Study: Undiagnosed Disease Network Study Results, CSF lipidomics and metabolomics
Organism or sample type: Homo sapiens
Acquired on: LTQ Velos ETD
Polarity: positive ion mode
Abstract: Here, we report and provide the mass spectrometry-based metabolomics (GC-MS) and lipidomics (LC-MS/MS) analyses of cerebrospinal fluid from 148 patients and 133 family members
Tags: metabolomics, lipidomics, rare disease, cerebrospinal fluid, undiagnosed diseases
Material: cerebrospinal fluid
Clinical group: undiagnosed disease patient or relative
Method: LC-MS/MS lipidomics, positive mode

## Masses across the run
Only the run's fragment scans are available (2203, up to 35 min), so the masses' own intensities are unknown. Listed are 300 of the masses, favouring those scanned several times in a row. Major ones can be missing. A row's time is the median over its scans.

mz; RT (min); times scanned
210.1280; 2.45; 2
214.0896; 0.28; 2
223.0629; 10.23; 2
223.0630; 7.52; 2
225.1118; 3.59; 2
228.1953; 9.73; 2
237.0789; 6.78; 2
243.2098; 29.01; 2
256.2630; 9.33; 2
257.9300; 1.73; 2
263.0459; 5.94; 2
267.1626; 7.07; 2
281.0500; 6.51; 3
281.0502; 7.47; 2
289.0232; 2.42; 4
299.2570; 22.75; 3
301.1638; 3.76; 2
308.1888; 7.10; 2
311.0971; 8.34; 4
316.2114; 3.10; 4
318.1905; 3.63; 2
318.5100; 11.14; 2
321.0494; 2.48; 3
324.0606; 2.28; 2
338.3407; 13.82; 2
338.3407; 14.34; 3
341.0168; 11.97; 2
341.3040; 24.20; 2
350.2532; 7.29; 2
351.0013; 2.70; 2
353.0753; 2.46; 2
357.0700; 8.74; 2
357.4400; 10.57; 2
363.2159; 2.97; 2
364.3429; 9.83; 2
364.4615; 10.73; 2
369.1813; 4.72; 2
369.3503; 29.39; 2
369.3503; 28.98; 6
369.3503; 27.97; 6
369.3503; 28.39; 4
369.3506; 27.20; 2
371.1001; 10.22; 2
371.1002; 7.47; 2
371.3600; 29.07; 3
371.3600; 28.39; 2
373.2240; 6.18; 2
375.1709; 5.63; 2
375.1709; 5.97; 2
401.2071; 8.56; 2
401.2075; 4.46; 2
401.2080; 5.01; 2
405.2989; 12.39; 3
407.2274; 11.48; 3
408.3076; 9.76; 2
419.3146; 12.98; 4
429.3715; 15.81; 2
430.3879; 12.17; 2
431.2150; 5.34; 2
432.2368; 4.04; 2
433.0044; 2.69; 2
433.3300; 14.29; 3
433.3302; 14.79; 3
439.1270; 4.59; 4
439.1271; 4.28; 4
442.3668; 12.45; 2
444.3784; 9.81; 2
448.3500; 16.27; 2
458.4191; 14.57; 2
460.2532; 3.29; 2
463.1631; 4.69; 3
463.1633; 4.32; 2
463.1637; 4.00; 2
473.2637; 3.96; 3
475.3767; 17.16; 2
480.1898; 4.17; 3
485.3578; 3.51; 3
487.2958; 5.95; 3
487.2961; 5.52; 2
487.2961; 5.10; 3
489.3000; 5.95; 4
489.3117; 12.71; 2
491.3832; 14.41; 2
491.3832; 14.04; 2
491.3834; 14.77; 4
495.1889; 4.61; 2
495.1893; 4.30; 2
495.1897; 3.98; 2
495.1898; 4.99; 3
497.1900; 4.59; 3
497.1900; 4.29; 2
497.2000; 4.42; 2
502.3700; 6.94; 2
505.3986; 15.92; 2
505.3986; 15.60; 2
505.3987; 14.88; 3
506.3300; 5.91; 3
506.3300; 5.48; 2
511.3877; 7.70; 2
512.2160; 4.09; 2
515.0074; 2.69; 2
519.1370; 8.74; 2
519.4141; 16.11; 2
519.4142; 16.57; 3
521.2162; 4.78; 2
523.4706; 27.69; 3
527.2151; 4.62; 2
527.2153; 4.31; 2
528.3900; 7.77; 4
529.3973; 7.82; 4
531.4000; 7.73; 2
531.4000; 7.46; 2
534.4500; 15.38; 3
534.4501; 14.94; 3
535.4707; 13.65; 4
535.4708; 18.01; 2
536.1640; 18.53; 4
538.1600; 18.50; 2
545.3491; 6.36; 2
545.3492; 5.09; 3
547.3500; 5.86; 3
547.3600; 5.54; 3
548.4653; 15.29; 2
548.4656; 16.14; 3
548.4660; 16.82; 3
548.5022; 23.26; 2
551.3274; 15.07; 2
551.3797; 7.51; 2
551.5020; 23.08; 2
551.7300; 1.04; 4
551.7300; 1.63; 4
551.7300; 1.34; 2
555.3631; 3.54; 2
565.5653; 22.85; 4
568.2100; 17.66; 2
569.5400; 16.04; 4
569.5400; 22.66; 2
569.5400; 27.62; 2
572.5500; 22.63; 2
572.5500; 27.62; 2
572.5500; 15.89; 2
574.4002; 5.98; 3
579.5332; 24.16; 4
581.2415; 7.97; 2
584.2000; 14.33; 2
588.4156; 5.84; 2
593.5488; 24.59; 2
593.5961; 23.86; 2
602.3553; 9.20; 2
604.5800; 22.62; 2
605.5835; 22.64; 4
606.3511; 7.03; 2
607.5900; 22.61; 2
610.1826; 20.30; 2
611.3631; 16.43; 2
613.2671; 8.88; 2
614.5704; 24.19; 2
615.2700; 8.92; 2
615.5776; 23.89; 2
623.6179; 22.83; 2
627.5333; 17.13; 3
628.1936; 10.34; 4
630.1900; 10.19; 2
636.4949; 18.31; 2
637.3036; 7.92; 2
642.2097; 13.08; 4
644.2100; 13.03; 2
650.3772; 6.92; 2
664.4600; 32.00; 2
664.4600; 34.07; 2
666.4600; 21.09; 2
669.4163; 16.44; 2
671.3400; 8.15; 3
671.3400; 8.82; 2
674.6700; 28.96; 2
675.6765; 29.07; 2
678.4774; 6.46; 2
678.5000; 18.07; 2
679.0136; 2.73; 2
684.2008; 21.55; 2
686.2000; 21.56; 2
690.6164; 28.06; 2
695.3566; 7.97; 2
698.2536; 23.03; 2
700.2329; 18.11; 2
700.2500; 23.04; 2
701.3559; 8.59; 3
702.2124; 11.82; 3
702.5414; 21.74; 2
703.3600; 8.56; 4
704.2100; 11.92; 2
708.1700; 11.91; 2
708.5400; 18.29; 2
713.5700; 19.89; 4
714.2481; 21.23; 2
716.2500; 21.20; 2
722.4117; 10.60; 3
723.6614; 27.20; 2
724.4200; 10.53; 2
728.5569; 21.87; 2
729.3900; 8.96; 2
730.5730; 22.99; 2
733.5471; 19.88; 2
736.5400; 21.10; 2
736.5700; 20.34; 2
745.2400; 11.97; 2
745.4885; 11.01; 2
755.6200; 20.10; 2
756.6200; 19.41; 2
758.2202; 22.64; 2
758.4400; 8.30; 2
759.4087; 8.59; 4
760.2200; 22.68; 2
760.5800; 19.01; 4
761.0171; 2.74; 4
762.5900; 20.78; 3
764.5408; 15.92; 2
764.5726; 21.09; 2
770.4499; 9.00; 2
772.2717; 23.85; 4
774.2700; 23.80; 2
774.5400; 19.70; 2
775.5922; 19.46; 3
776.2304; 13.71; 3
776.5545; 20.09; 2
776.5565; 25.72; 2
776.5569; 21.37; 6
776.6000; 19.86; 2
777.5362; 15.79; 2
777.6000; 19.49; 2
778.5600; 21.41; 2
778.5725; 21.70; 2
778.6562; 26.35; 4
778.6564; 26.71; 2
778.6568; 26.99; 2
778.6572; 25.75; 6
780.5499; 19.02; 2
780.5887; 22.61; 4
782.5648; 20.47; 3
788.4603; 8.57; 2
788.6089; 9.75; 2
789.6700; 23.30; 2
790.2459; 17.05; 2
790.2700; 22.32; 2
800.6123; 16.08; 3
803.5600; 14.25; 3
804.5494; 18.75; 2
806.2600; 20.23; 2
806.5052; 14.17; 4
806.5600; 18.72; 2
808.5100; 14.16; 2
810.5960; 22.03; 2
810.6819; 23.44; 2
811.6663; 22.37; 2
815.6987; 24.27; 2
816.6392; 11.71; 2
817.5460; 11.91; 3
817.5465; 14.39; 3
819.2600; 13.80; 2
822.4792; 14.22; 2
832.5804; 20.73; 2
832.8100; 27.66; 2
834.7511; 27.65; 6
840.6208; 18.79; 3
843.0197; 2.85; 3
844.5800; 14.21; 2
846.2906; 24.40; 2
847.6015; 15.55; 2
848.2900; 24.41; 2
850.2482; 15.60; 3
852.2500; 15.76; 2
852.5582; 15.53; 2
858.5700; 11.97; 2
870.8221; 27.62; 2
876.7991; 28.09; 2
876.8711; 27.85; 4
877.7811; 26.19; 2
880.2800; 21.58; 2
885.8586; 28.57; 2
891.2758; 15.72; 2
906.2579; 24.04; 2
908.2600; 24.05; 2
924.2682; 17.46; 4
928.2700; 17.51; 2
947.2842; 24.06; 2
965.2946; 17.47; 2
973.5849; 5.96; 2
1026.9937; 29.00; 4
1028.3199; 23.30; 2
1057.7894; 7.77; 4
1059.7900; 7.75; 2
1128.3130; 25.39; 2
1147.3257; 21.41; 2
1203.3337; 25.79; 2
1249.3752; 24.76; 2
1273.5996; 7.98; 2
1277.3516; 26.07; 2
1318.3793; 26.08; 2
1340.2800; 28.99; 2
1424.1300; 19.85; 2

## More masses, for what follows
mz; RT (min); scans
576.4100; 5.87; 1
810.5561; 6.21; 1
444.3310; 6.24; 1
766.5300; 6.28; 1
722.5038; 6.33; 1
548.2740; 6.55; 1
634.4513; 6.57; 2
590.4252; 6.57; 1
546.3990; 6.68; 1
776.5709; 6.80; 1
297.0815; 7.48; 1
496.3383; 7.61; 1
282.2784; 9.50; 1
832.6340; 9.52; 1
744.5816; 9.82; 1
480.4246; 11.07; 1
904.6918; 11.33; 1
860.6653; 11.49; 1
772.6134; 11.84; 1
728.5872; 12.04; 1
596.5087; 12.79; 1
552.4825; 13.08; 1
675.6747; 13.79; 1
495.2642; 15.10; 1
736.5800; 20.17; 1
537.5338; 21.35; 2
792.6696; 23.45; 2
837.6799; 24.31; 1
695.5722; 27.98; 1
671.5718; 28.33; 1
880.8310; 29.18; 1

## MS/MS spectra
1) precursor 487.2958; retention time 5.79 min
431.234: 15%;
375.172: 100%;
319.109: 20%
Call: [M+H]+ of C29H43O4P; best candidate, uncertain: CC(C)(C)c1cc2c(c(C(C)(C)C)c1)OP(=O)(O)Oc1c(cc(C(C)(C)C)cc1C(C)(C)C)C2. Estimated probability 0.54.
Annotated peaks:
m/z 319.109 C17H20O4P+ (C12H24 lost)
m/z 375.172 C21H28O4P+ (C8H16 lost)
m/z 431.234 C25H36O4P+ (C4H8 lost)
Candidates for C29H43O4P [M+H]+, with the chance of each:
CC(C)(C)c1cc2c(c(C(C)(C)C)c1)OP(=O)(O)Oc1c(cc(C(C)(C)C)cc1C(C)(C)C)C2 54%
CC(C)(C)c1ccc2c(C(C)(C)C)c1Cc1c(C(C)(C)C)ccc(c1C(C)(C)C)OP(=O)(O)O2 4%
COP1(=O)Oc2c(cc(C(C)(C)C)cc2C(C)(C)C)-c2cc(C(C)(C)C)cc(C(C)(C)C)c2O1 4%
CC(C)(C)c1cc2c(c(C(C)(C)C)c1)Cc1c(cc(C(C)(C)C)cc1C(C)(C)C)OP(=O)(O)O2 4%
not listed 34%

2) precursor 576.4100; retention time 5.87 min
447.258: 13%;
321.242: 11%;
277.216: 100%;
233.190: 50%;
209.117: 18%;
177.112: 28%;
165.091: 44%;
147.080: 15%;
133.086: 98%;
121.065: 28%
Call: [M+NH4]+ of C30H54O9; best candidate, uncertain: Anapoe-X-114, CC(C)(C)CC(C)(C)c1ccc(OCCOCCOCCOCCOCCOCCOCCOCCO)cc1. Estimated probability 0.61.
Annotated peaks:
m/z 121.065 C8H9O+
m/z 133.086 C6H13O3+
m/z 147.080 C10H11O+
m/z 165.091 C10H13O2+
m/z 177.112 C8H17O4+
m/z 209.117 C12H17O3+
m/z 233.190 C16H25O+
m/z 277.216 C18H29O2+
m/z 447.258 C22H39O9+ (C8H19N lost)
Candidates for C30H54O9 [M+NH4]+, with the chance of each:
Anapoe-X-114, CC(C)(C)CC(C)(C)c1ccc(OCCOCCOCCOCCOCCOCCOCCOCCO)cc1 61%
not listed 39%

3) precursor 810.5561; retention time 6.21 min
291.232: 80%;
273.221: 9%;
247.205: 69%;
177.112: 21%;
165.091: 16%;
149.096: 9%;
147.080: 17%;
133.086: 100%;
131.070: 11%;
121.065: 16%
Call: [M+NH4]+ of C41H76O14; a weak lead is CCCCCCCCCc1ccc(OCCOCCOCCOCCOCCOCCOCCOCCOCCOCCOCCOCCOCCO)cc1 or something close to it. Estimated probability 0.53.
Annotated peaks:
m/z 121.065 C8H9O+
m/z 131.070 C6H11O3+
m/z 133.086 C6H13O3+
m/z 147.080 C10H11O+
m/z 149.096 C10H13O+
m/z 165.091 C10H13O2+
m/z 177.112 C8H17O4+
m/z 247.205 C17H27O+
m/z 273.221 C19H29O+
m/z 291.232 C19H31O2+
Candidates for C41H76O14 [M+NH4]+, with the chance of each:
CCCCCCCCCc1ccc(OCCOCCOCCOCCOCCOCCOCCOCCOCCOCCOCCOCCOCCO)cc1 38%
CCC(C)CCC(CC)c1ccc(OCCOCCOCCOCCOCCOCCOCCOCCOCCOCCOCCOCCOCCO)cc1 6%
CCCCCCC(C)(C)c1ccc(OCCOCCOCCOCCOCCOCCOCCOCCOCCOCCOCCOCCOCCO)cc1 5%
CCCCCC(C)(CC)c1ccc(OCCOCCOCCOCCOCCOCCOCCOCCOCCOCCOCCOCCOCCO)cc1 4%
not listed 47%

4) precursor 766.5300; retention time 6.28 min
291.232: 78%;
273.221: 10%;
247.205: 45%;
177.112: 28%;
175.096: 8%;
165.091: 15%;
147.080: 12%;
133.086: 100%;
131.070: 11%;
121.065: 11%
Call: [M+NH4]+ of C39H72O13; a weak lead is CCCCCCCCCc1ccc(OCCOCCOCCOCCOCCOCCOCCOCCOCCOCCOCCOCCO)cc1 or something close to it. Estimated probability 0.53.
Annotated peaks:
m/z 121.065 C8H9O+
m/z 131.070 C6H11O3+
m/z 133.086 C6H13O3+
m/z 147.080 C10H11O+
m/z 165.091 C10H13O2+
m/z 175.096 C8H15O4+
m/z 177.112 C8H17O4+
m/z 247.205 C17H27O+
m/z 273.221 C19H29O+
m/z 291.232 C19H31O2+
Candidates for C39H72O13 [M+NH4]+, with the chance of each:
CCCCCCCCCc1ccc(OCCOCCOCCOCCOCCOCCOCCOCCOCCOCCOCCOCCO)cc1 36%
CCC(C)CCC(CC)c1ccc(OCCOCCOCCOCCOCCOCCOCCOCCOCCOCCOCCOCCO)cc1 4%
CCCCCCC(C)(C)c1ccc(OCCOCCOCCOCCOCCOCCOCCOCCOCCOCCOCCOCCO)cc1 3%
not listed 57%

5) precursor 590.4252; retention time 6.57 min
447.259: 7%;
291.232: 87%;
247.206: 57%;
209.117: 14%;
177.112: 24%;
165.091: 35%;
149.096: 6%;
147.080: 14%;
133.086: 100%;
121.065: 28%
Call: [M+NH4]+ of C31H56O9; a weak lead is CCCCCCCCCc1ccc(OCCOCCOCCOCCOCCOCCOCCOCCO)cc1 or something close to it. Estimated probability 0.52.
Annotated peaks:
m/z 121.065 C8H9O+
m/z 147.080 C10H11O+
m/z 149.096 C10H13O+
m/z 165.091 C10H13O2+
m/z 209.117 C12H17O3+
m/z 247.206 C17H27O+
m/z 291.232 C19H31O2+
m/z 447.259 C22H39O9+ (C9H21N lost)
Candidates for C31H56O9 [M+NH4]+, with the chance of each:
CCCCCCCCCc1ccc(OCCOCCOCCOCCOCCOCCOCCOCCO)cc1 32%
CCCCCCC(C)(C)c1ccc(OCCOCCOCCOCCOCCOCCOCCOCCO)cc1 6%
CCC(C)CCC(CC)c1ccc(OCCOCCOCCOCCOCCOCCOCCOCCO)cc1 4%
CCCCC(CCCC)c1ccc(OCCOCCOCCOCCOCCOCCOCCOCCO)cc1 4%
CCCCCC(C)(CC)c1ccc(OCCOCCOCCOCCOCCOCCOCCOCCO)cc1 3%
not listed 51%

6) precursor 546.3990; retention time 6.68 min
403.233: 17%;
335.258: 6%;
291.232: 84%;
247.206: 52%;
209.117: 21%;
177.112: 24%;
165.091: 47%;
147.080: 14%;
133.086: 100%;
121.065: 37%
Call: [M+NH4]+ of C29H52O8; a weak lead is CCCCCCCCCc1ccc(OCCOCCOCCOCCOCCOCCOCCO)cc1 or something close to it. Estimated probability 0.51.
Annotated peaks:
m/z 121.065 C8H9O+
m/z 147.080 C10H11O+
m/z 165.091 C10H13O2+
m/z 209.117 C12H17O3+
m/z 247.206 C17H27O+
m/z 291.232 C19H31O2+
m/z 403.233 C20H35O8+ (C9H21N lost)
Candidates for C29H52O8 [M+NH4]+, with the chance of each:
CCCCCCCCCc1ccc(OCCOCCOCCOCCOCCOCCOCCO)cc1 21%
CCCCCCC(C)(C)c1ccc(OCCOCCOCCOCCOCCOCCOCCO)cc1 17%
not listed 62%

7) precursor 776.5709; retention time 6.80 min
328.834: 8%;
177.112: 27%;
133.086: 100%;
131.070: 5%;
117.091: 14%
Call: [M+NH4]+ of C38H78O14; a weak lead is CCCCCCCCCCCCOCCOCCOCCOCCOCCOCCOCCOCCOCCOCCOCCOCCOCCO or something close to it. Estimated probability 0.57.
Annotated peaks:
m/z 117.091 C6H13O2+
m/z 131.070 C6H11O3+
m/z 133.086 C6H13O3+
m/z 177.112 C8H17O4+

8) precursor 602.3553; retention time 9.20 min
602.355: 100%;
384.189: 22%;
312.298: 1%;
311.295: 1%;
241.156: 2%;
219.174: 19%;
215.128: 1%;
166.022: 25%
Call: Likely Cn1c(=O)n(Cc2cc(C(C)(C)C)c(O)c(C(C)(C)C)c2)c(=O)n(Cc2cc(C(C)(C)C)c(O)c(C(C)(C)C)c2)c1=O (C34H49N3O5, [M+Na]+). Estimated probability 0.77.
Annotated peaks:
m/z 166.022 C4H5N3NaO3+
m/z 215.128 C11H19O4+
m/z 219.174 C15H23O+ from *Cc1cc(C(C)(C)C)c(O)c(C(C)(C)C)c1
m/z 241.156 C15H22NaO+
m/z 311.295 C20H39O2+
m/z 384.189 C19H27N3NaO4+
m/z 602.355 C34H49N3NaO5+ precursor
Candidates for C34H49N3O5 [M+Na]+, with the chance of each:
Cn1c(=O)n(Cc2cc(C(C)(C)C)c(O)c(C(C)(C)C)c2)c(=O)n(Cc2cc(C(C)(C)C)c(O)c(C(C)(C)C)c2)c1=O 77%
not listed 23%

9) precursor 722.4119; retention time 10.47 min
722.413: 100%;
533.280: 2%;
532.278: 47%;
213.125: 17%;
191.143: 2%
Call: [M+Na]+ of C42H57N3O6; best candidate, uncertain: Antioxidant TH-1790, Cc1cc(C(C)(C)C)c(O)c(C)c1Cn1c(=O)n(Cc2c(C)cc(C(C)(C)C)c(O)c2C)c(=O)n(Cc2c(C)cc(C(C)(C)C)c(O)c2C)c1=O. Estimated probability 0.57.
Annotated peaks:
m/z 191.143 C13H19O+
m/z 213.125 C13H18NaO+
m/z 722.413 C42H57N3NaO6+ precursor
Candidates for C42H57N3O6 [M+Na]+, with the chance of each:
Antioxidant TH-1790, Cc1cc(C(C)(C)C)c(O)c(C)c1Cn1c(=O)n(Cc2c(C)cc(C(C)(C)C)c(O)c2C)c(=O)n(Cc2c(C)cc(C(C)(C)C)c(O)c2C)c1=O 57%
CCc1cc(Cn2c(=O)n(Cc3cc(CC)c(O)c(C(C)(C)C)c3)c(=O)n(Cc3cc(CC)c(O)c(C(C)(C)C)c3)c2=O)cc(C(C)(C)C)c1O 4%
CC(C)c1cc(Cn2c(=O)n(Cc3cc(C(C)C)c(O)c(C(C)C)c3)c(=O)n(Cc3cc(C(C)C)c(O)c(C(C)C)c3)c2=O)cc(C(C)C)c1O 4%
not listed 35%

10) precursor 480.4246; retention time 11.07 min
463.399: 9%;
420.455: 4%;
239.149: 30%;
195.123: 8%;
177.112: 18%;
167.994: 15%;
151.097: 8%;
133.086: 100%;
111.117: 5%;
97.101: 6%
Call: [M+NH4]+ of C26H54O6; a weak lead is 2-[2-[2-[2-(2-hexadecoxyethoxy)ethoxy]ethoxy]ethoxy]ethanol, CCCCCCCCCCCCCCCCOCCOCCOCCOCCOCCO or something close to it. Estimated probability 0.52. Likely class: Organooxygen compounds.
Annotated peaks:
m/z 97.101 C7H13+
m/z 111.117 C8H15+
m/z 151.097 C6H15O4+
m/z 195.123 C8H19O5+
m/z 239.149 C10H23O6+
m/z 463.399 C26H55O6+ (NH3 lost)

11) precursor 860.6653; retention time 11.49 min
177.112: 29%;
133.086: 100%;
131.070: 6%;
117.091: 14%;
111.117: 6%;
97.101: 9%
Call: [M+NH4]+ of C44H90O14; a weak lead is CCCCCCCCCCCCCCCCCCOCCOCCOCCOCCOCCOCCOCCOCCOCCOCCOCCOCCOCCO or something close to it. Estimated probability 0.54.
Annotated peaks:
m/z 97.101 C7H13+
m/z 111.117 C8H15+
m/z 117.091 C6H13O2+
m/z 131.070 C6H11O3+
m/z 133.086 C6H13O3+
m/z 177.112 C8H17O4+

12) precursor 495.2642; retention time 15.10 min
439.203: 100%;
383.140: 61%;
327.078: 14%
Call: [M+H]+ of C30H39O4P; best candidate, uncertain: tris(4-tert-butylphenyl) phosphate, CC(C)(C)c1ccc(OP(=O)(Oc2ccc(C(C)(C)C)cc2)Oc2ccc(C(C)(C)C)cc2)cc1. Estimated probability 0.53.
Annotated peaks:
m/z 327.078 C18H16O4P+ (C12H24 lost)
m/z 383.140 C22H24O4P+ (C8H16 lost)
m/z 439.203 C26H32O4P+ (C4H8 lost)
Candidates for C30H39O4P [M+H]+, with the chance of each:
tris(4-tert-butylphenyl) phosphate, CC(C)(C)c1ccc(OP(=O)(Oc2ccc(C(C)(C)C)cc2)Oc2ccc(C(C)(C)C)cc2)cc1 53%
Tris(tert-butylphenyl) phosphate, CC(C)(C)c1ccccc1OP(=O)(Oc1ccccc1C(C)(C)C)Oc1ccccc1C(C)(C)C 9%
tris[4-(2-methylpropyl)phenyl] phosphate, CC(C)Cc1ccc(OP(=O)(Oc2ccc(CC(C)C)cc2)Oc2ccc(CC(C)C)cc2)cc1 6%
not listed 32%

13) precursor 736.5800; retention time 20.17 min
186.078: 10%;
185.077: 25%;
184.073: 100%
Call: A weak lead: PC O-32:0;O, C40H82NO8P, [M+H]+. Estimated probability 0.83.
Annotated peaks:
m/z 184.073 C5H15NO4P+

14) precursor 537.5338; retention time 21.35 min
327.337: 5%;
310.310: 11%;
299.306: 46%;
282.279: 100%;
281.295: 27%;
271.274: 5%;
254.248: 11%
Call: [M+H]+ of C34H68N2O2; a weak lead is N-[2-(hexadecanoylamino)ethyl]hexadecanamide, CCCCCCCCCCCCCCCC(=O)NCCNC(=O)CCCCCCCCCCCCCCC or something close to it. Estimated probability 0.57. Likely class: Fatty Acyls.
Annotated peaks:
m/z 254.248 C16H32NO+
m/z 271.274 C16H35N2O+
m/z 281.295 C18H37N2+
m/z 282.279 C18H36NO+
m/z 299.306 C18H39N2O+
m/z 310.310 C20H40NO+
m/z 327.337 C20H43N2O+

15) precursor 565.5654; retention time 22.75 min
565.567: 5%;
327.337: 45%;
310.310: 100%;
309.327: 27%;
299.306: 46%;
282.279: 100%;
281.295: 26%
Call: Likely N-[2-(hexadecanoylamino)ethyl]octadecanamide, CCCCCCCCCCCCCCCCCC(=O)NCCNC(=O)CCCCCCCCCCCCCCC or a close isomer (C36H72N2O2, [M+H]+). Estimated probability 0.73. Likely class: Fatty Acyls.
Annotated peaks:
m/z 281.295 C18H37N2+
m/z 282.279 C18H36NO+
m/z 299.306 C18H39N2O+
m/z 309.327 C20H41N2+
m/z 310.310 C20H40NO+
m/z 327.337 C20H43N2O+
m/z 565.567 C36H73N2O2+ precursor

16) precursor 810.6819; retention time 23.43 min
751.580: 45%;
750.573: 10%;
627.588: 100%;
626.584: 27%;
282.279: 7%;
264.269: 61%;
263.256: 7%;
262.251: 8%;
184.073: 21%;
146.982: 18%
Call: Fragments are those of a hexosylceramide. Mass fits HexCer 18:1;O2/24:1, C48H91NO8, as [M+H]+. Double-bond positions are not determined.
Annotated peaks:
m/z 264.269 C18H34N+
m/z 282.279 C18H36NO+

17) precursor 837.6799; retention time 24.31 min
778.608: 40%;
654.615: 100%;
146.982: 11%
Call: Probably SM 42:1;O2, C47H95N2O6P, as [M+Na]+. Estimated probability 0.83.
Annotated peaks:
m/z 146.982 C2H5NaO4P+
m/z 778.608 C44H86NNaO6P+ (C3H9N lost)

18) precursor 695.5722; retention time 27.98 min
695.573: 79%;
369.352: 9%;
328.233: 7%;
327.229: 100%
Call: Probably CE 20:4, C47H76O2, as [M+Na]+. Estimated probability 0.80.
Annotated peaks:
m/z 327.229 C20H32NaO2+
m/z 369.352 C27H45+
m/z 695.573 C47H76NaO2+ precursor

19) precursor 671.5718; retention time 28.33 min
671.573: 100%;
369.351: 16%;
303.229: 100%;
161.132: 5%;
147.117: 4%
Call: [M+Na]+ of C45H76O2. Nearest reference: CE 18:2; the fit is partial. The chain is known only by its carbons and double bonds.
Annotated peaks:
m/z 161.132 C12H17+
m/z 303.229 C18H32NaO2+
m/z 369.351 C27H45+
m/z 671.573 C45H76NaO2+ precursor

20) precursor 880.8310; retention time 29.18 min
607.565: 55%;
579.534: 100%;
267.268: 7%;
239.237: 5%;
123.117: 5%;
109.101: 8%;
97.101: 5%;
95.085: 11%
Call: Level 3: TG 52:0 | C55H106O6 | [M+NH4]+.
Annotated peaks:
m/z 95.085 C7H11+
m/z 97.101 C7H13+
m/z 109.101 C8H13+
m/z 123.117 C9H15+
m/z 239.237 C16H31O+
m/z 267.268 C18H35O+
m/z 579.534 C37H71O4+
m/z 607.565 C39H75O4+

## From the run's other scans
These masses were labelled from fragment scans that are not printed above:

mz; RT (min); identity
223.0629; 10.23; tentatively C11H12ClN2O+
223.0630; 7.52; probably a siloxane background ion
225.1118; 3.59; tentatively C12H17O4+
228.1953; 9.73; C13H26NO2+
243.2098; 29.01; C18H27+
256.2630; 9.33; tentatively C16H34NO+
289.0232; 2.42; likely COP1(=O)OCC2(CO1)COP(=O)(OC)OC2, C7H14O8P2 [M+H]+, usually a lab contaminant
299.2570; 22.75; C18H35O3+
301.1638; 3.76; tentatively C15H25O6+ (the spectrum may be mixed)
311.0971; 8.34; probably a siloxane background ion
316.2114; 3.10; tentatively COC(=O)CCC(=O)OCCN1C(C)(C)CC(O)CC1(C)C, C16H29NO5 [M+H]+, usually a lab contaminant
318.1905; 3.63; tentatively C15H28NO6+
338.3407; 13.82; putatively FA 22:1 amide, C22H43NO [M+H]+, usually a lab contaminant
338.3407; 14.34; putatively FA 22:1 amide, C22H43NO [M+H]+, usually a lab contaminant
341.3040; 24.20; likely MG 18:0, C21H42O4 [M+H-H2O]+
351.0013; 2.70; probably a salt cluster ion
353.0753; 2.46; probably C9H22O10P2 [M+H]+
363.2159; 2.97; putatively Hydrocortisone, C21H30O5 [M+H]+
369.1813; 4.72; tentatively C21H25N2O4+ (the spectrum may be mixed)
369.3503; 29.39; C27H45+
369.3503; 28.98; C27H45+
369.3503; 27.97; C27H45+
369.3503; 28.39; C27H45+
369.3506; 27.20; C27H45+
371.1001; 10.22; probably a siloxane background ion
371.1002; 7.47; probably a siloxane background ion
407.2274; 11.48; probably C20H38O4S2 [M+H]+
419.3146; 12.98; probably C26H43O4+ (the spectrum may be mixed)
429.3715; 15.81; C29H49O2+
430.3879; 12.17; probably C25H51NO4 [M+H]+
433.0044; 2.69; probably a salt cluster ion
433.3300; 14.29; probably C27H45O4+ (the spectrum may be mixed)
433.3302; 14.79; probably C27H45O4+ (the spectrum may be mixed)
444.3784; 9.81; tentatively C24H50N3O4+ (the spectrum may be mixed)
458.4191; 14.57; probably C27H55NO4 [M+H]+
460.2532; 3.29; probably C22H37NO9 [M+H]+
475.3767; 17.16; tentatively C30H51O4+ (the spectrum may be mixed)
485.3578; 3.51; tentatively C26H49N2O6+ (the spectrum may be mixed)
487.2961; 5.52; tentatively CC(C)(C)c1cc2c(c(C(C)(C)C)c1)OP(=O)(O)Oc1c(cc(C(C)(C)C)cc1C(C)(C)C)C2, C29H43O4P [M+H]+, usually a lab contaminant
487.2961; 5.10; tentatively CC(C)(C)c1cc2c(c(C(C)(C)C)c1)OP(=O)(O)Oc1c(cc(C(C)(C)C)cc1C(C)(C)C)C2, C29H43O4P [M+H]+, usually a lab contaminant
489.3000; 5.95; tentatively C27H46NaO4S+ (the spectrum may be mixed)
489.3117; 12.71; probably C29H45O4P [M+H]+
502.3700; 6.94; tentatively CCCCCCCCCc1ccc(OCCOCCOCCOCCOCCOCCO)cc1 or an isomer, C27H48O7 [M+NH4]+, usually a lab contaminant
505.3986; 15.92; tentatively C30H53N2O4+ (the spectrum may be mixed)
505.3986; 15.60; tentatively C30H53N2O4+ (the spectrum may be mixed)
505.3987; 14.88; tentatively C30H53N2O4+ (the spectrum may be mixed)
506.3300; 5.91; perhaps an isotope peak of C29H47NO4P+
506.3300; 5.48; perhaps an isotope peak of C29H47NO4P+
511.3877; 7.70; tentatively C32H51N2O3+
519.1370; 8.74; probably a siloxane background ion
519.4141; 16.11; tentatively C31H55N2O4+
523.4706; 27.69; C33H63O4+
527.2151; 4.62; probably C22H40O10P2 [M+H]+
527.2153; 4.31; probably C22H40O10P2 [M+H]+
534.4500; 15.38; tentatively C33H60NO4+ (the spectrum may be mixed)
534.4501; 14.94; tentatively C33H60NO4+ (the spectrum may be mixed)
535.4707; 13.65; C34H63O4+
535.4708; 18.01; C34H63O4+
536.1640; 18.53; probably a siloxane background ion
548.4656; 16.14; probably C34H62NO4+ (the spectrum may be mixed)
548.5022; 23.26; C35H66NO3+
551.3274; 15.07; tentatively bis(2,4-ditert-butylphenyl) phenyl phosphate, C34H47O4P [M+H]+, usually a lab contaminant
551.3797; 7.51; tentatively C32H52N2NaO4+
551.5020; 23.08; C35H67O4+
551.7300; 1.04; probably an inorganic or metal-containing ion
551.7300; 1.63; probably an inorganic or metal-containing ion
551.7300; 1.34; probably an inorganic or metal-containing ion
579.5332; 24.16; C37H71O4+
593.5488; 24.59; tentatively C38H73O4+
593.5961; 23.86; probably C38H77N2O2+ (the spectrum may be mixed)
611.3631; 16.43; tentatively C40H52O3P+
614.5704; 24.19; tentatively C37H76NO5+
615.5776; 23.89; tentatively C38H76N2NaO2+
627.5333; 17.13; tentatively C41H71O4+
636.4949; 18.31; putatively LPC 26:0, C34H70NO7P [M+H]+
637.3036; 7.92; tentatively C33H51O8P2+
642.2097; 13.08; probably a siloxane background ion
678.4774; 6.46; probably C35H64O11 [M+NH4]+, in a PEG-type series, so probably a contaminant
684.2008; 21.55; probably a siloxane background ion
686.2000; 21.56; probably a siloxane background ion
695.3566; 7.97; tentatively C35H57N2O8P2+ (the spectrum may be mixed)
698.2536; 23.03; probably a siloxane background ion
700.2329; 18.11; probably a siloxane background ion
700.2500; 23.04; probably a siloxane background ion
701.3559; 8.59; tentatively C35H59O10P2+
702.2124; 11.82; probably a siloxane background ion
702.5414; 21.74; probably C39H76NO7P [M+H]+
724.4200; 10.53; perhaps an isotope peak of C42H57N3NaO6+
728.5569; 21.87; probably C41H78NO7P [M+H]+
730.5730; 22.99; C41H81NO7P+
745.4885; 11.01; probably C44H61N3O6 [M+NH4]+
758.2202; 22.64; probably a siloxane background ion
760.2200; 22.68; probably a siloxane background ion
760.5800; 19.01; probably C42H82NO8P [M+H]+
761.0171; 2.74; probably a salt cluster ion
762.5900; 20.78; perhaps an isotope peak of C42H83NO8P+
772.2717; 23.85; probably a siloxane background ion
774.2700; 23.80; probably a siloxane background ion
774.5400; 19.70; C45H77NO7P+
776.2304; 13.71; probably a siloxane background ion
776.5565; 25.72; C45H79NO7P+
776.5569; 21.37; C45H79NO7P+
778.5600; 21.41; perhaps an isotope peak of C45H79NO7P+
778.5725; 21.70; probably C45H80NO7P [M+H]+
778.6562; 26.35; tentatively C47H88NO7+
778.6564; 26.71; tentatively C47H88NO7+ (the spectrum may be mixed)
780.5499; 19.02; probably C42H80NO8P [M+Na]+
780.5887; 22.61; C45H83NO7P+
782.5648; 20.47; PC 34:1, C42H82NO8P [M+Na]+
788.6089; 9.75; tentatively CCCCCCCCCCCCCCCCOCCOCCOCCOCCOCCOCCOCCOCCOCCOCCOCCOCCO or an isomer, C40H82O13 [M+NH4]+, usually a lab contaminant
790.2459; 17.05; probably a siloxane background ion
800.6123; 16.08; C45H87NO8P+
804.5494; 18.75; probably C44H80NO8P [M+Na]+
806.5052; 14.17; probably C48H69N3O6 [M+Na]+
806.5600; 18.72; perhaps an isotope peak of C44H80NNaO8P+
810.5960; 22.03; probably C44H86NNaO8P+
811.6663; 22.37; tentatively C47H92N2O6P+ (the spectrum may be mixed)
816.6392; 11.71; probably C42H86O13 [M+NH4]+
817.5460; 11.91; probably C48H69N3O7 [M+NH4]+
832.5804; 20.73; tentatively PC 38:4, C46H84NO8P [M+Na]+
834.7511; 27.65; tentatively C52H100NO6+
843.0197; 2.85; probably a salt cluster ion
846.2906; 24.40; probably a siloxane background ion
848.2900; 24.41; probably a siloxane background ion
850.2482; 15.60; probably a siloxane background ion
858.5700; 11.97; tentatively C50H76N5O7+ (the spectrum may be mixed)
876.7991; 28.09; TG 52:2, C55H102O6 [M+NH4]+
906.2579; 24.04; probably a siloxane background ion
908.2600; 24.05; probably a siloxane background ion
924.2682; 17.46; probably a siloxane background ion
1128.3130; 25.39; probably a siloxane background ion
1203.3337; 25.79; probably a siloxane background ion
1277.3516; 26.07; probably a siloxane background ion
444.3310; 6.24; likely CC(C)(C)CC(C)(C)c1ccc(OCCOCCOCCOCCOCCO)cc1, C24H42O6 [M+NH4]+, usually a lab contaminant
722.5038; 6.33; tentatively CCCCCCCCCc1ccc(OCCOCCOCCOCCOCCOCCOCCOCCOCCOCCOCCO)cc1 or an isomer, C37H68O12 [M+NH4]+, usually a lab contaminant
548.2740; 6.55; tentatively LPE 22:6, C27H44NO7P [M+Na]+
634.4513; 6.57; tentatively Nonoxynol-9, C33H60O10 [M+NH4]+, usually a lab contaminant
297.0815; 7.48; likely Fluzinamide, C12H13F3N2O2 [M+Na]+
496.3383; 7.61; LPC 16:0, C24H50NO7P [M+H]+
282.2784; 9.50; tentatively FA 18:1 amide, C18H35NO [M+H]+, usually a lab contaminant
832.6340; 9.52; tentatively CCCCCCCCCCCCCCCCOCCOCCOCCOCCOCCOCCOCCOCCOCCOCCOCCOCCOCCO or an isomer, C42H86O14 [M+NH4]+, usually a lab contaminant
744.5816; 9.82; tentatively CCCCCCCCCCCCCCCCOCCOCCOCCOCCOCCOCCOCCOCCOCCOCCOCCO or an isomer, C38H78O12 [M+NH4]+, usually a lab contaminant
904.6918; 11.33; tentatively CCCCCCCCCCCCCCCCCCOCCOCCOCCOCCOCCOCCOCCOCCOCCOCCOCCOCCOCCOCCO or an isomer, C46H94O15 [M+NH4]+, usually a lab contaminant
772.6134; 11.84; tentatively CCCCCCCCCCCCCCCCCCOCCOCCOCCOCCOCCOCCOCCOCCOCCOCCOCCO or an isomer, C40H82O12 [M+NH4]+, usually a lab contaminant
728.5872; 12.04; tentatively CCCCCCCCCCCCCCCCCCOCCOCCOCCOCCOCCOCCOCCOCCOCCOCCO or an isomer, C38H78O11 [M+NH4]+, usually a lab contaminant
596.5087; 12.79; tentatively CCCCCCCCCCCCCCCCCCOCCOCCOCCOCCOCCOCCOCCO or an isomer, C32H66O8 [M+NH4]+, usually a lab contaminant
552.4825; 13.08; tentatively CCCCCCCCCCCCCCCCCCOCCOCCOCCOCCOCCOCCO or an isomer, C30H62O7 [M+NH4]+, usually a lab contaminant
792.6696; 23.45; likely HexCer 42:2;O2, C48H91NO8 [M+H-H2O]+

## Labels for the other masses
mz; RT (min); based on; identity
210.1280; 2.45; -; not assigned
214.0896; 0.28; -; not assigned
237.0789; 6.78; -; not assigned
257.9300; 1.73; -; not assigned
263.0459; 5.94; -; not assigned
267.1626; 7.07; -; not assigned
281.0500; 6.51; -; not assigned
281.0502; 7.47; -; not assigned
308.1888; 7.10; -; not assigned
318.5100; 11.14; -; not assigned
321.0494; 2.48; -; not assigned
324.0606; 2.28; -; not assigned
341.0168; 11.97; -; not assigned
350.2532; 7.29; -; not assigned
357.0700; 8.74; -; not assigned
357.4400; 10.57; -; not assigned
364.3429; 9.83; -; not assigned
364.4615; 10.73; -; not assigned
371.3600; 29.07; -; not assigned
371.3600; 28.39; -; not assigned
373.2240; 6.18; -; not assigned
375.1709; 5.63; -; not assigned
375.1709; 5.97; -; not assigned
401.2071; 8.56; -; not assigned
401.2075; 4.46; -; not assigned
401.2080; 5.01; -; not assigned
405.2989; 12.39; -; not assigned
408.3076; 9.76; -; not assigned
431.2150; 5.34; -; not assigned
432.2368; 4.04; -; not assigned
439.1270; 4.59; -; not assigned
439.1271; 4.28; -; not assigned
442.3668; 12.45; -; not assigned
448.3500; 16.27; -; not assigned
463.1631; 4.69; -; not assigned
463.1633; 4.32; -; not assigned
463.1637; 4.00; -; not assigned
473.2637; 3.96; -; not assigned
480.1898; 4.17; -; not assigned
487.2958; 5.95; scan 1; tentatively CC(C)(C)c1cc2c(c(C(C)(C)C)c1)OP(=O)(O)Oc1c(cc(C(C)(C)C)cc1C(C)(C)C)C2, C29H43O4P [M+H]+, usually a lab contaminant
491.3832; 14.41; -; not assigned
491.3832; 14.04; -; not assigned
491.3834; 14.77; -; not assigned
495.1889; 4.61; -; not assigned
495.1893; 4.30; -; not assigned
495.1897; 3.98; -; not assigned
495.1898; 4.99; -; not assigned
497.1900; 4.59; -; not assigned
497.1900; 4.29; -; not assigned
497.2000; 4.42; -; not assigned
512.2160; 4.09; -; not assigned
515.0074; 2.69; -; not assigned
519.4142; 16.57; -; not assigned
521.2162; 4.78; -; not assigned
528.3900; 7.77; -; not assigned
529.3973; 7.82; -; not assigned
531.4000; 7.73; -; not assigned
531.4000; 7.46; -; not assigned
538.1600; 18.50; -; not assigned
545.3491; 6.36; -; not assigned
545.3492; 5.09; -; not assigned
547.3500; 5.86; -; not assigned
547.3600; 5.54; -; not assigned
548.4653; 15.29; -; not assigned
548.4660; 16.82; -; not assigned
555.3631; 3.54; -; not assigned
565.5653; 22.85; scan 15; likely N-[2-(hexadecanoylamino)ethyl]octadecanamide or an isomer, C36H72N2O2 [M+H]+, usually a lab contaminant
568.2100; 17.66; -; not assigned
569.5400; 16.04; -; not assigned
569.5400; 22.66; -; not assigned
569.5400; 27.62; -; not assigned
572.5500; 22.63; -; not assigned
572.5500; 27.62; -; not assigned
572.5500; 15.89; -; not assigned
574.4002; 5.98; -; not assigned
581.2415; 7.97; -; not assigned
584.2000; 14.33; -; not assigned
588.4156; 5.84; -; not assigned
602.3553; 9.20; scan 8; likely Cn1c(=O)n(Cc2cc(C(C)(C)C)c(O)c(C(C)(C)C)c2)c(=O)n(Cc2cc(C(C)(C)C)c(O)c(C(C)(C)C)c2)c1=O, C34H49N3O5 [M+Na]+, usually a lab contaminant
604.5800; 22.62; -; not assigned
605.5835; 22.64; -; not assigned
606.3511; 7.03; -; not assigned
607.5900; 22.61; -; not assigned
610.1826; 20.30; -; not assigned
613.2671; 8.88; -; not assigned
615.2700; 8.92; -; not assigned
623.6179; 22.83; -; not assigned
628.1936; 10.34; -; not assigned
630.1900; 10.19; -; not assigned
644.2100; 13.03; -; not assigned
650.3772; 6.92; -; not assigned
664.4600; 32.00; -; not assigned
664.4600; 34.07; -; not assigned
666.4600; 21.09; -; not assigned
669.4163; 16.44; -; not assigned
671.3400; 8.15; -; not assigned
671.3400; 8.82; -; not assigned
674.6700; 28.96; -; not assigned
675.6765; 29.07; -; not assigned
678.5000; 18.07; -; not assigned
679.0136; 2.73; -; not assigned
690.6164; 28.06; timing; probably [M+NH4]+ of the molecule that gives 695.5722 (likely CE 20:4)
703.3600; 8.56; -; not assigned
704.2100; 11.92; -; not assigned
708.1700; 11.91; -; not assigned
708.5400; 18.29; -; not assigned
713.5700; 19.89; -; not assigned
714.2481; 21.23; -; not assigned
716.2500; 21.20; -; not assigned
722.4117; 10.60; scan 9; tentatively Antioxidant TH-1790, C42H57N3O6 [M+Na]+, usually a lab contaminant
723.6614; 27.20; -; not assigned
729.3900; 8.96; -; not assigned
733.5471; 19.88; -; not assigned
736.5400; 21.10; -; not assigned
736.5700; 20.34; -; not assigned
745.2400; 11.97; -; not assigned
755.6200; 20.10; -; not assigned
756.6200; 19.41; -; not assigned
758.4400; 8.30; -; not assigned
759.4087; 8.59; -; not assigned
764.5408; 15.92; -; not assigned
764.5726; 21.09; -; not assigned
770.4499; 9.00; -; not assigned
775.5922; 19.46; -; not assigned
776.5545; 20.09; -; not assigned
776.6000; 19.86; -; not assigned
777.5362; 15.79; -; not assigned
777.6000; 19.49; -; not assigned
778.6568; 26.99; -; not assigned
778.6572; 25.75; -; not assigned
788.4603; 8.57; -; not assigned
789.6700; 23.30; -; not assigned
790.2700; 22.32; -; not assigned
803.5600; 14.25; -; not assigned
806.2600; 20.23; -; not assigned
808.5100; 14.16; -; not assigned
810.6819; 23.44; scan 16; HexCer 18:1;O2/24:1, C48H91NO8 [M+H]+
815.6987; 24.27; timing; probably [M+H]+ of the molecule that gives 837.6799 (likely SM 42:1;O2)
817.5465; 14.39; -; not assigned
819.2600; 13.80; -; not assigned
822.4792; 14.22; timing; probably [M+K]+ of the molecule that gives 806.5052 (C48H69N3O6)
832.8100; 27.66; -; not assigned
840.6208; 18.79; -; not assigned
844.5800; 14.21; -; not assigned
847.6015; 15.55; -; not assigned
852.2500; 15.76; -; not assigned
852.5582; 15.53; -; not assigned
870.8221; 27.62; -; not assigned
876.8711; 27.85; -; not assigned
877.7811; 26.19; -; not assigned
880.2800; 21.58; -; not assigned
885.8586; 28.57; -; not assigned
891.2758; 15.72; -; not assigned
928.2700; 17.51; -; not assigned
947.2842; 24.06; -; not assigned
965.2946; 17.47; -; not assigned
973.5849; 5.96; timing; probably [2M+H]+ of the molecule that gives 487.2958 (C29H43O4P), usually a lab contaminant
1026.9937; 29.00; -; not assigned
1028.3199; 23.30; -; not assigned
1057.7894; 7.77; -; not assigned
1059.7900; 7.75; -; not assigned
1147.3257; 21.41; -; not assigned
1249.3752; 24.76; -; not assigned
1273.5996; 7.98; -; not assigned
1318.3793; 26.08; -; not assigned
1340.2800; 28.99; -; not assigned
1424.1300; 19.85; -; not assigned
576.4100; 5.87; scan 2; tentatively Anapoe-X-114, C30H54O9 [M+NH4]+, usually a lab contaminant
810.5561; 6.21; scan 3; tentatively CCCCCCCCCc1ccc(OCCOCCOCCOCCOCCOCCOCCOCCOCCOCCOCCOCCOCCO)cc1 or an isomer, C41H76O14 [M+NH4]+, usually a lab contaminant
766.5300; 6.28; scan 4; tentatively CCCCCCCCCc1ccc(OCCOCCOCCOCCOCCOCCOCCOCCOCCOCCOCCOCCO)cc1 or an isomer, C39H72O13 [M+NH4]+, usually a lab contaminant
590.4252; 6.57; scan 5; tentatively CCCCCCCCCc1ccc(OCCOCCOCCOCCOCCOCCOCCOCCO)cc1 or an isomer, C31H56O9 [M+NH4]+, usually a lab contaminant
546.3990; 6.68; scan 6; tentatively CCCCCCCCCc1ccc(OCCOCCOCCOCCOCCOCCOCCO)cc1 or an isomer, C29H52O8 [M+NH4]+, usually a lab contaminant
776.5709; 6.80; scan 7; tentatively CCCCCCCCCCCCOCCOCCOCCOCCOCCOCCOCCOCCOCCOCCOCCOCCOCCO or an isomer, C38H78O14 [M+NH4]+, usually a lab contaminant
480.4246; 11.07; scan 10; tentatively 2-[2-[2-[2-(2-hexadecoxyethoxy)ethoxy]ethoxy]ethoxy]ethanol or an isomer, C26H54O6 [M+NH4]+, usually a lab contaminant
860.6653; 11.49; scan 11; tentatively CCCCCCCCCCCCCCCCCCOCCOCCOCCOCCOCCOCCOCCOCCOCCOCCOCCOCCOCCO or an isomer, C44H90O14 [M+NH4]+, usually a lab contaminant
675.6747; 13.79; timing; probably [2M+H]+ of the molecule that gives 338.3407 (putatively FA 22:1 amide), usually a lab contaminant
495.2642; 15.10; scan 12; tentatively tris(4-tert-butylphenyl) phosphate, C30H39O4P [M+H]+, usually a lab contaminant
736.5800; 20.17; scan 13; tentatively PC O-32:0;O, C40H82NO8P [M+H]+
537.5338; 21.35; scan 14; tentatively N-[2-(hexadecanoylamino)ethyl]hexadecanamide or an isomer, C34H68N2O2 [M+H]+, usually a lab contaminant
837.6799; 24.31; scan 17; likely SM 42:1;O2, C47H95N2O6P [M+Na]+
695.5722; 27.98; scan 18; likely CE 20:4, C47H76O2 [M+Na]+
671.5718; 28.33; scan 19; tentatively CE 18:2 or an isomer, C45H76O2 [M+Na]+
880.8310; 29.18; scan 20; TG 52:0, C55H106O6 [M+NH4]+

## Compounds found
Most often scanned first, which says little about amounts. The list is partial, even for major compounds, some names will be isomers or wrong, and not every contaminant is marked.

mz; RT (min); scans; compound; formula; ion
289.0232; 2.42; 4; likely COP1(=O)OCC2(CO1)COP(=O)(OC)OC2, usually a lab contaminant; C7H14O8P2; [M+H]+
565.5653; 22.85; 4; likely N-[2-(hexadecanoylamino)ethyl]octadecanamide or an isomer, usually a lab contaminant; C36H72N2O2; [M+H]+
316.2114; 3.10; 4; tentatively COC(=O)CCC(=O)OCCN1C(C)(C)CC(O)CC1(C)C, usually a lab contaminant; C16H29NO5; [M+H]+
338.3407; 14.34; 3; putatively FA 22:1 amide, usually a lab contaminant; C22H43NO; [M+H]+
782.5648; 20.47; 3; PC 34:1; C42H82NO8P; [M+Na]+
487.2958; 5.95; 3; tentatively CC(C)(C)c1cc2c(c(C(C)(C)C)c1)OP(=O)(O)Oc1c(cc(C(C)(C)C)cc1C(C)(C)C)C2, usually a lab contaminant; C29H43O4P; [M+H]+
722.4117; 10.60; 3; tentatively Antioxidant TH-1790, usually a lab contaminant; C42H57N3O6; [M+Na]+
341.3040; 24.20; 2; likely MG 18:0; C21H42O4; [M+H-H2O]+
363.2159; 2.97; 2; putatively Hydrocortisone; C21H30O5; [M+H]+
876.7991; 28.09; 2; TG 52:2; C55H102O6; [M+NH4]+
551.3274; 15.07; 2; tentatively bis(2,4-ditert-butylphenyl) phenyl phosphate, usually a lab contaminant; C34H47O4P; [M+H]+
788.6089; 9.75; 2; tentatively CCCCCCCCCCCCCCCCOCCOCCOCCOCCOCCOCCOCCOCCOCCOCCOCCOCCO or an isomer, usually a lab contaminant; C40H82O13; [M+NH4]+
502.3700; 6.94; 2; tentatively CCCCCCCCCc1ccc(OCCOCCOCCOCCOCCOCCO)cc1 or an isomer, usually a lab contaminant; C27H48O7; [M+NH4]+
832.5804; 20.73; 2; tentatively PC 38:4; C46H84NO8P; [M+Na]+
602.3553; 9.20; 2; likely Cn1c(=O)n(Cc2cc(C(C)(C)C)c(O)c(C(C)(C)C)c2)c(=O)n(Cc2cc(C(C)(C)C)c(O)c(C(C)(C)C)c2)c1=O, usually a lab contaminant; C34H49N3O5; [M+Na]+
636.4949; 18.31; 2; putatively LPC 26:0; C34H70NO7P; [M+H]+
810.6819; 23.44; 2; HexCer 18:1;O2/24:1; C48H91NO8; [M+H]+
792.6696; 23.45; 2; likely HexCer 42:2;O2; C48H91NO8; [M+H-H2O]+
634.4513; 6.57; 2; tentatively Nonoxynol-9, usually a lab contaminant; C33H60O10; [M+NH4]+
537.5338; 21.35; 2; tentatively N-[2-(hexadecanoylamino)ethyl]hexadecanamide or an isomer, usually a lab contaminant; C34H68N2O2; [M+H]+
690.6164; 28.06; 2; likely CE 20:4; C47H76O2; probably [M+NH4]+
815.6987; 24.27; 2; likely SM 42:1;O2; C47H95N2O6P; probably [M+H]+
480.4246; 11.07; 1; tentatively 2-[2-[2-[2-(2-hexadecoxyethoxy)ethoxy]ethoxy]ethoxy]ethanol or an isomer, usually a lab contaminant; C26H54O6; [M+NH4]+
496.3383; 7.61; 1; LPC 16:0; C24H50NO7P; [M+H]+
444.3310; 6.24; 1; likely CC(C)(C)CC(C)(C)c1ccc(OCCOCCOCCOCCOCCO)cc1, usually a lab contaminant; C24H42O6; [M+NH4]+
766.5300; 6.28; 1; tentatively CCCCCCCCCc1ccc(OCCOCCOCCOCCOCCOCCOCCOCCOCCOCCOCCOCCO)cc1 or an isomer, usually a lab contaminant; C39H72O13; [M+NH4]+
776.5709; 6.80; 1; tentatively CCCCCCCCCCCCOCCOCCOCCOCCOCCOCCOCCOCCOCCOCCOCCOCCOCCO or an isomer, usually a lab contaminant; C38H78O14; [M+NH4]+
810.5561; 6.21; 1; tentatively CCCCCCCCCc1ccc(OCCOCCOCCOCCOCCOCCOCCOCCOCCOCCOCCOCCOCCO)cc1 or an isomer, usually a lab contaminant; C41H76O14; [M+NH4]+
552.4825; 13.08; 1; tentatively CCCCCCCCCCCCCCCCCCOCCOCCOCCOCCOCCOCCO or an isomer, usually a lab contaminant; C30H62O7; [M+NH4]+
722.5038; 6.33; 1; tentatively CCCCCCCCCc1ccc(OCCOCCOCCOCCOCCOCCOCCOCCOCCOCCOCCO)cc1 or an isomer, usually a lab contaminant; C37H68O12; [M+NH4]+
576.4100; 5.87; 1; tentatively Anapoe-X-114, usually a lab contaminant; C30H54O9; [M+NH4]+
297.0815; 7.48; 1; likely Fluzinamide; C12H13F3N2O2; [M+Na]+
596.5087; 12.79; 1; tentatively CCCCCCCCCCCCCCCCCCOCCOCCOCCOCCOCCOCCOCCO or an isomer, usually a lab contaminant; C32H66O8; [M+NH4]+
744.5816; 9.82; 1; tentatively CCCCCCCCCCCCCCCCOCCOCCOCCOCCOCCOCCOCCOCCOCCOCCOCCO or an isomer, usually a lab contaminant; C38H78O12; [M+NH4]+
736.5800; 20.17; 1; tentatively PC O-32:0;O; C40H82NO8P; [M+H]+
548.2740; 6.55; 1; tentatively LPE 22:6; C27H44NO7P; [M+Na]+
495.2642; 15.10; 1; tentatively tris(4-tert-butylphenyl) phosphate, usually a lab contaminant; C30H39O4P; [M+H]+
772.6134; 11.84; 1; tentatively CCCCCCCCCCCCCCCCCCOCCOCCOCCOCCOCCOCCOCCOCCOCCOCCOCCO or an isomer, usually a lab contaminant; C40H82O12; [M+NH4]+
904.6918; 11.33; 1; tentatively CCCCCCCCCCCCCCCCCCOCCOCCOCCOCCOCCOCCOCCOCCOCCOCCOCCOCCOCCOCCO or an isomer, usually a lab contaminant; C46H94O15; [M+NH4]+
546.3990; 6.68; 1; tentatively CCCCCCCCCc1ccc(OCCOCCOCCOCCOCCOCCOCCO)cc1 or an isomer, usually a lab contaminant; C29H52O8; [M+NH4]+
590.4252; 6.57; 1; tentatively CCCCCCCCCc1ccc(OCCOCCOCCOCCOCCOCCOCCOCCO)cc1 or an isomer, usually a lab contaminant; C31H56O9; [M+NH4]+
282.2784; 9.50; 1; tentatively FA 18:1 amide, usually a lab contaminant; C18H35NO; [M+H]+
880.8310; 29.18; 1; TG 52:0; C55H106O6; [M+NH4]+
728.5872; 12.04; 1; tentatively CCCCCCCCCCCCCCCCCCOCCOCCOCCOCCOCCOCCOCCOCCOCCOCCO or an isomer, usually a lab contaminant; C38H78O11; [M+NH4]+
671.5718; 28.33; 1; tentatively CE 18:2 or an isomer; C45H76O2; [M+Na]+
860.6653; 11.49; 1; tentatively CCCCCCCCCCCCCCCCCCOCCOCCOCCOCCOCCOCCOCCOCCOCCOCCOCCOCCOCCO or an isomer, usually a lab contaminant; C44H90O14; [M+NH4]+
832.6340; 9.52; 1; tentatively CCCCCCCCCCCCCCCCOCCOCCOCCOCCOCCOCCOCCOCCOCCOCCOCCOCCOCCO or an isomer, usually a lab contaminant; C42H86O14; [M+NH4]+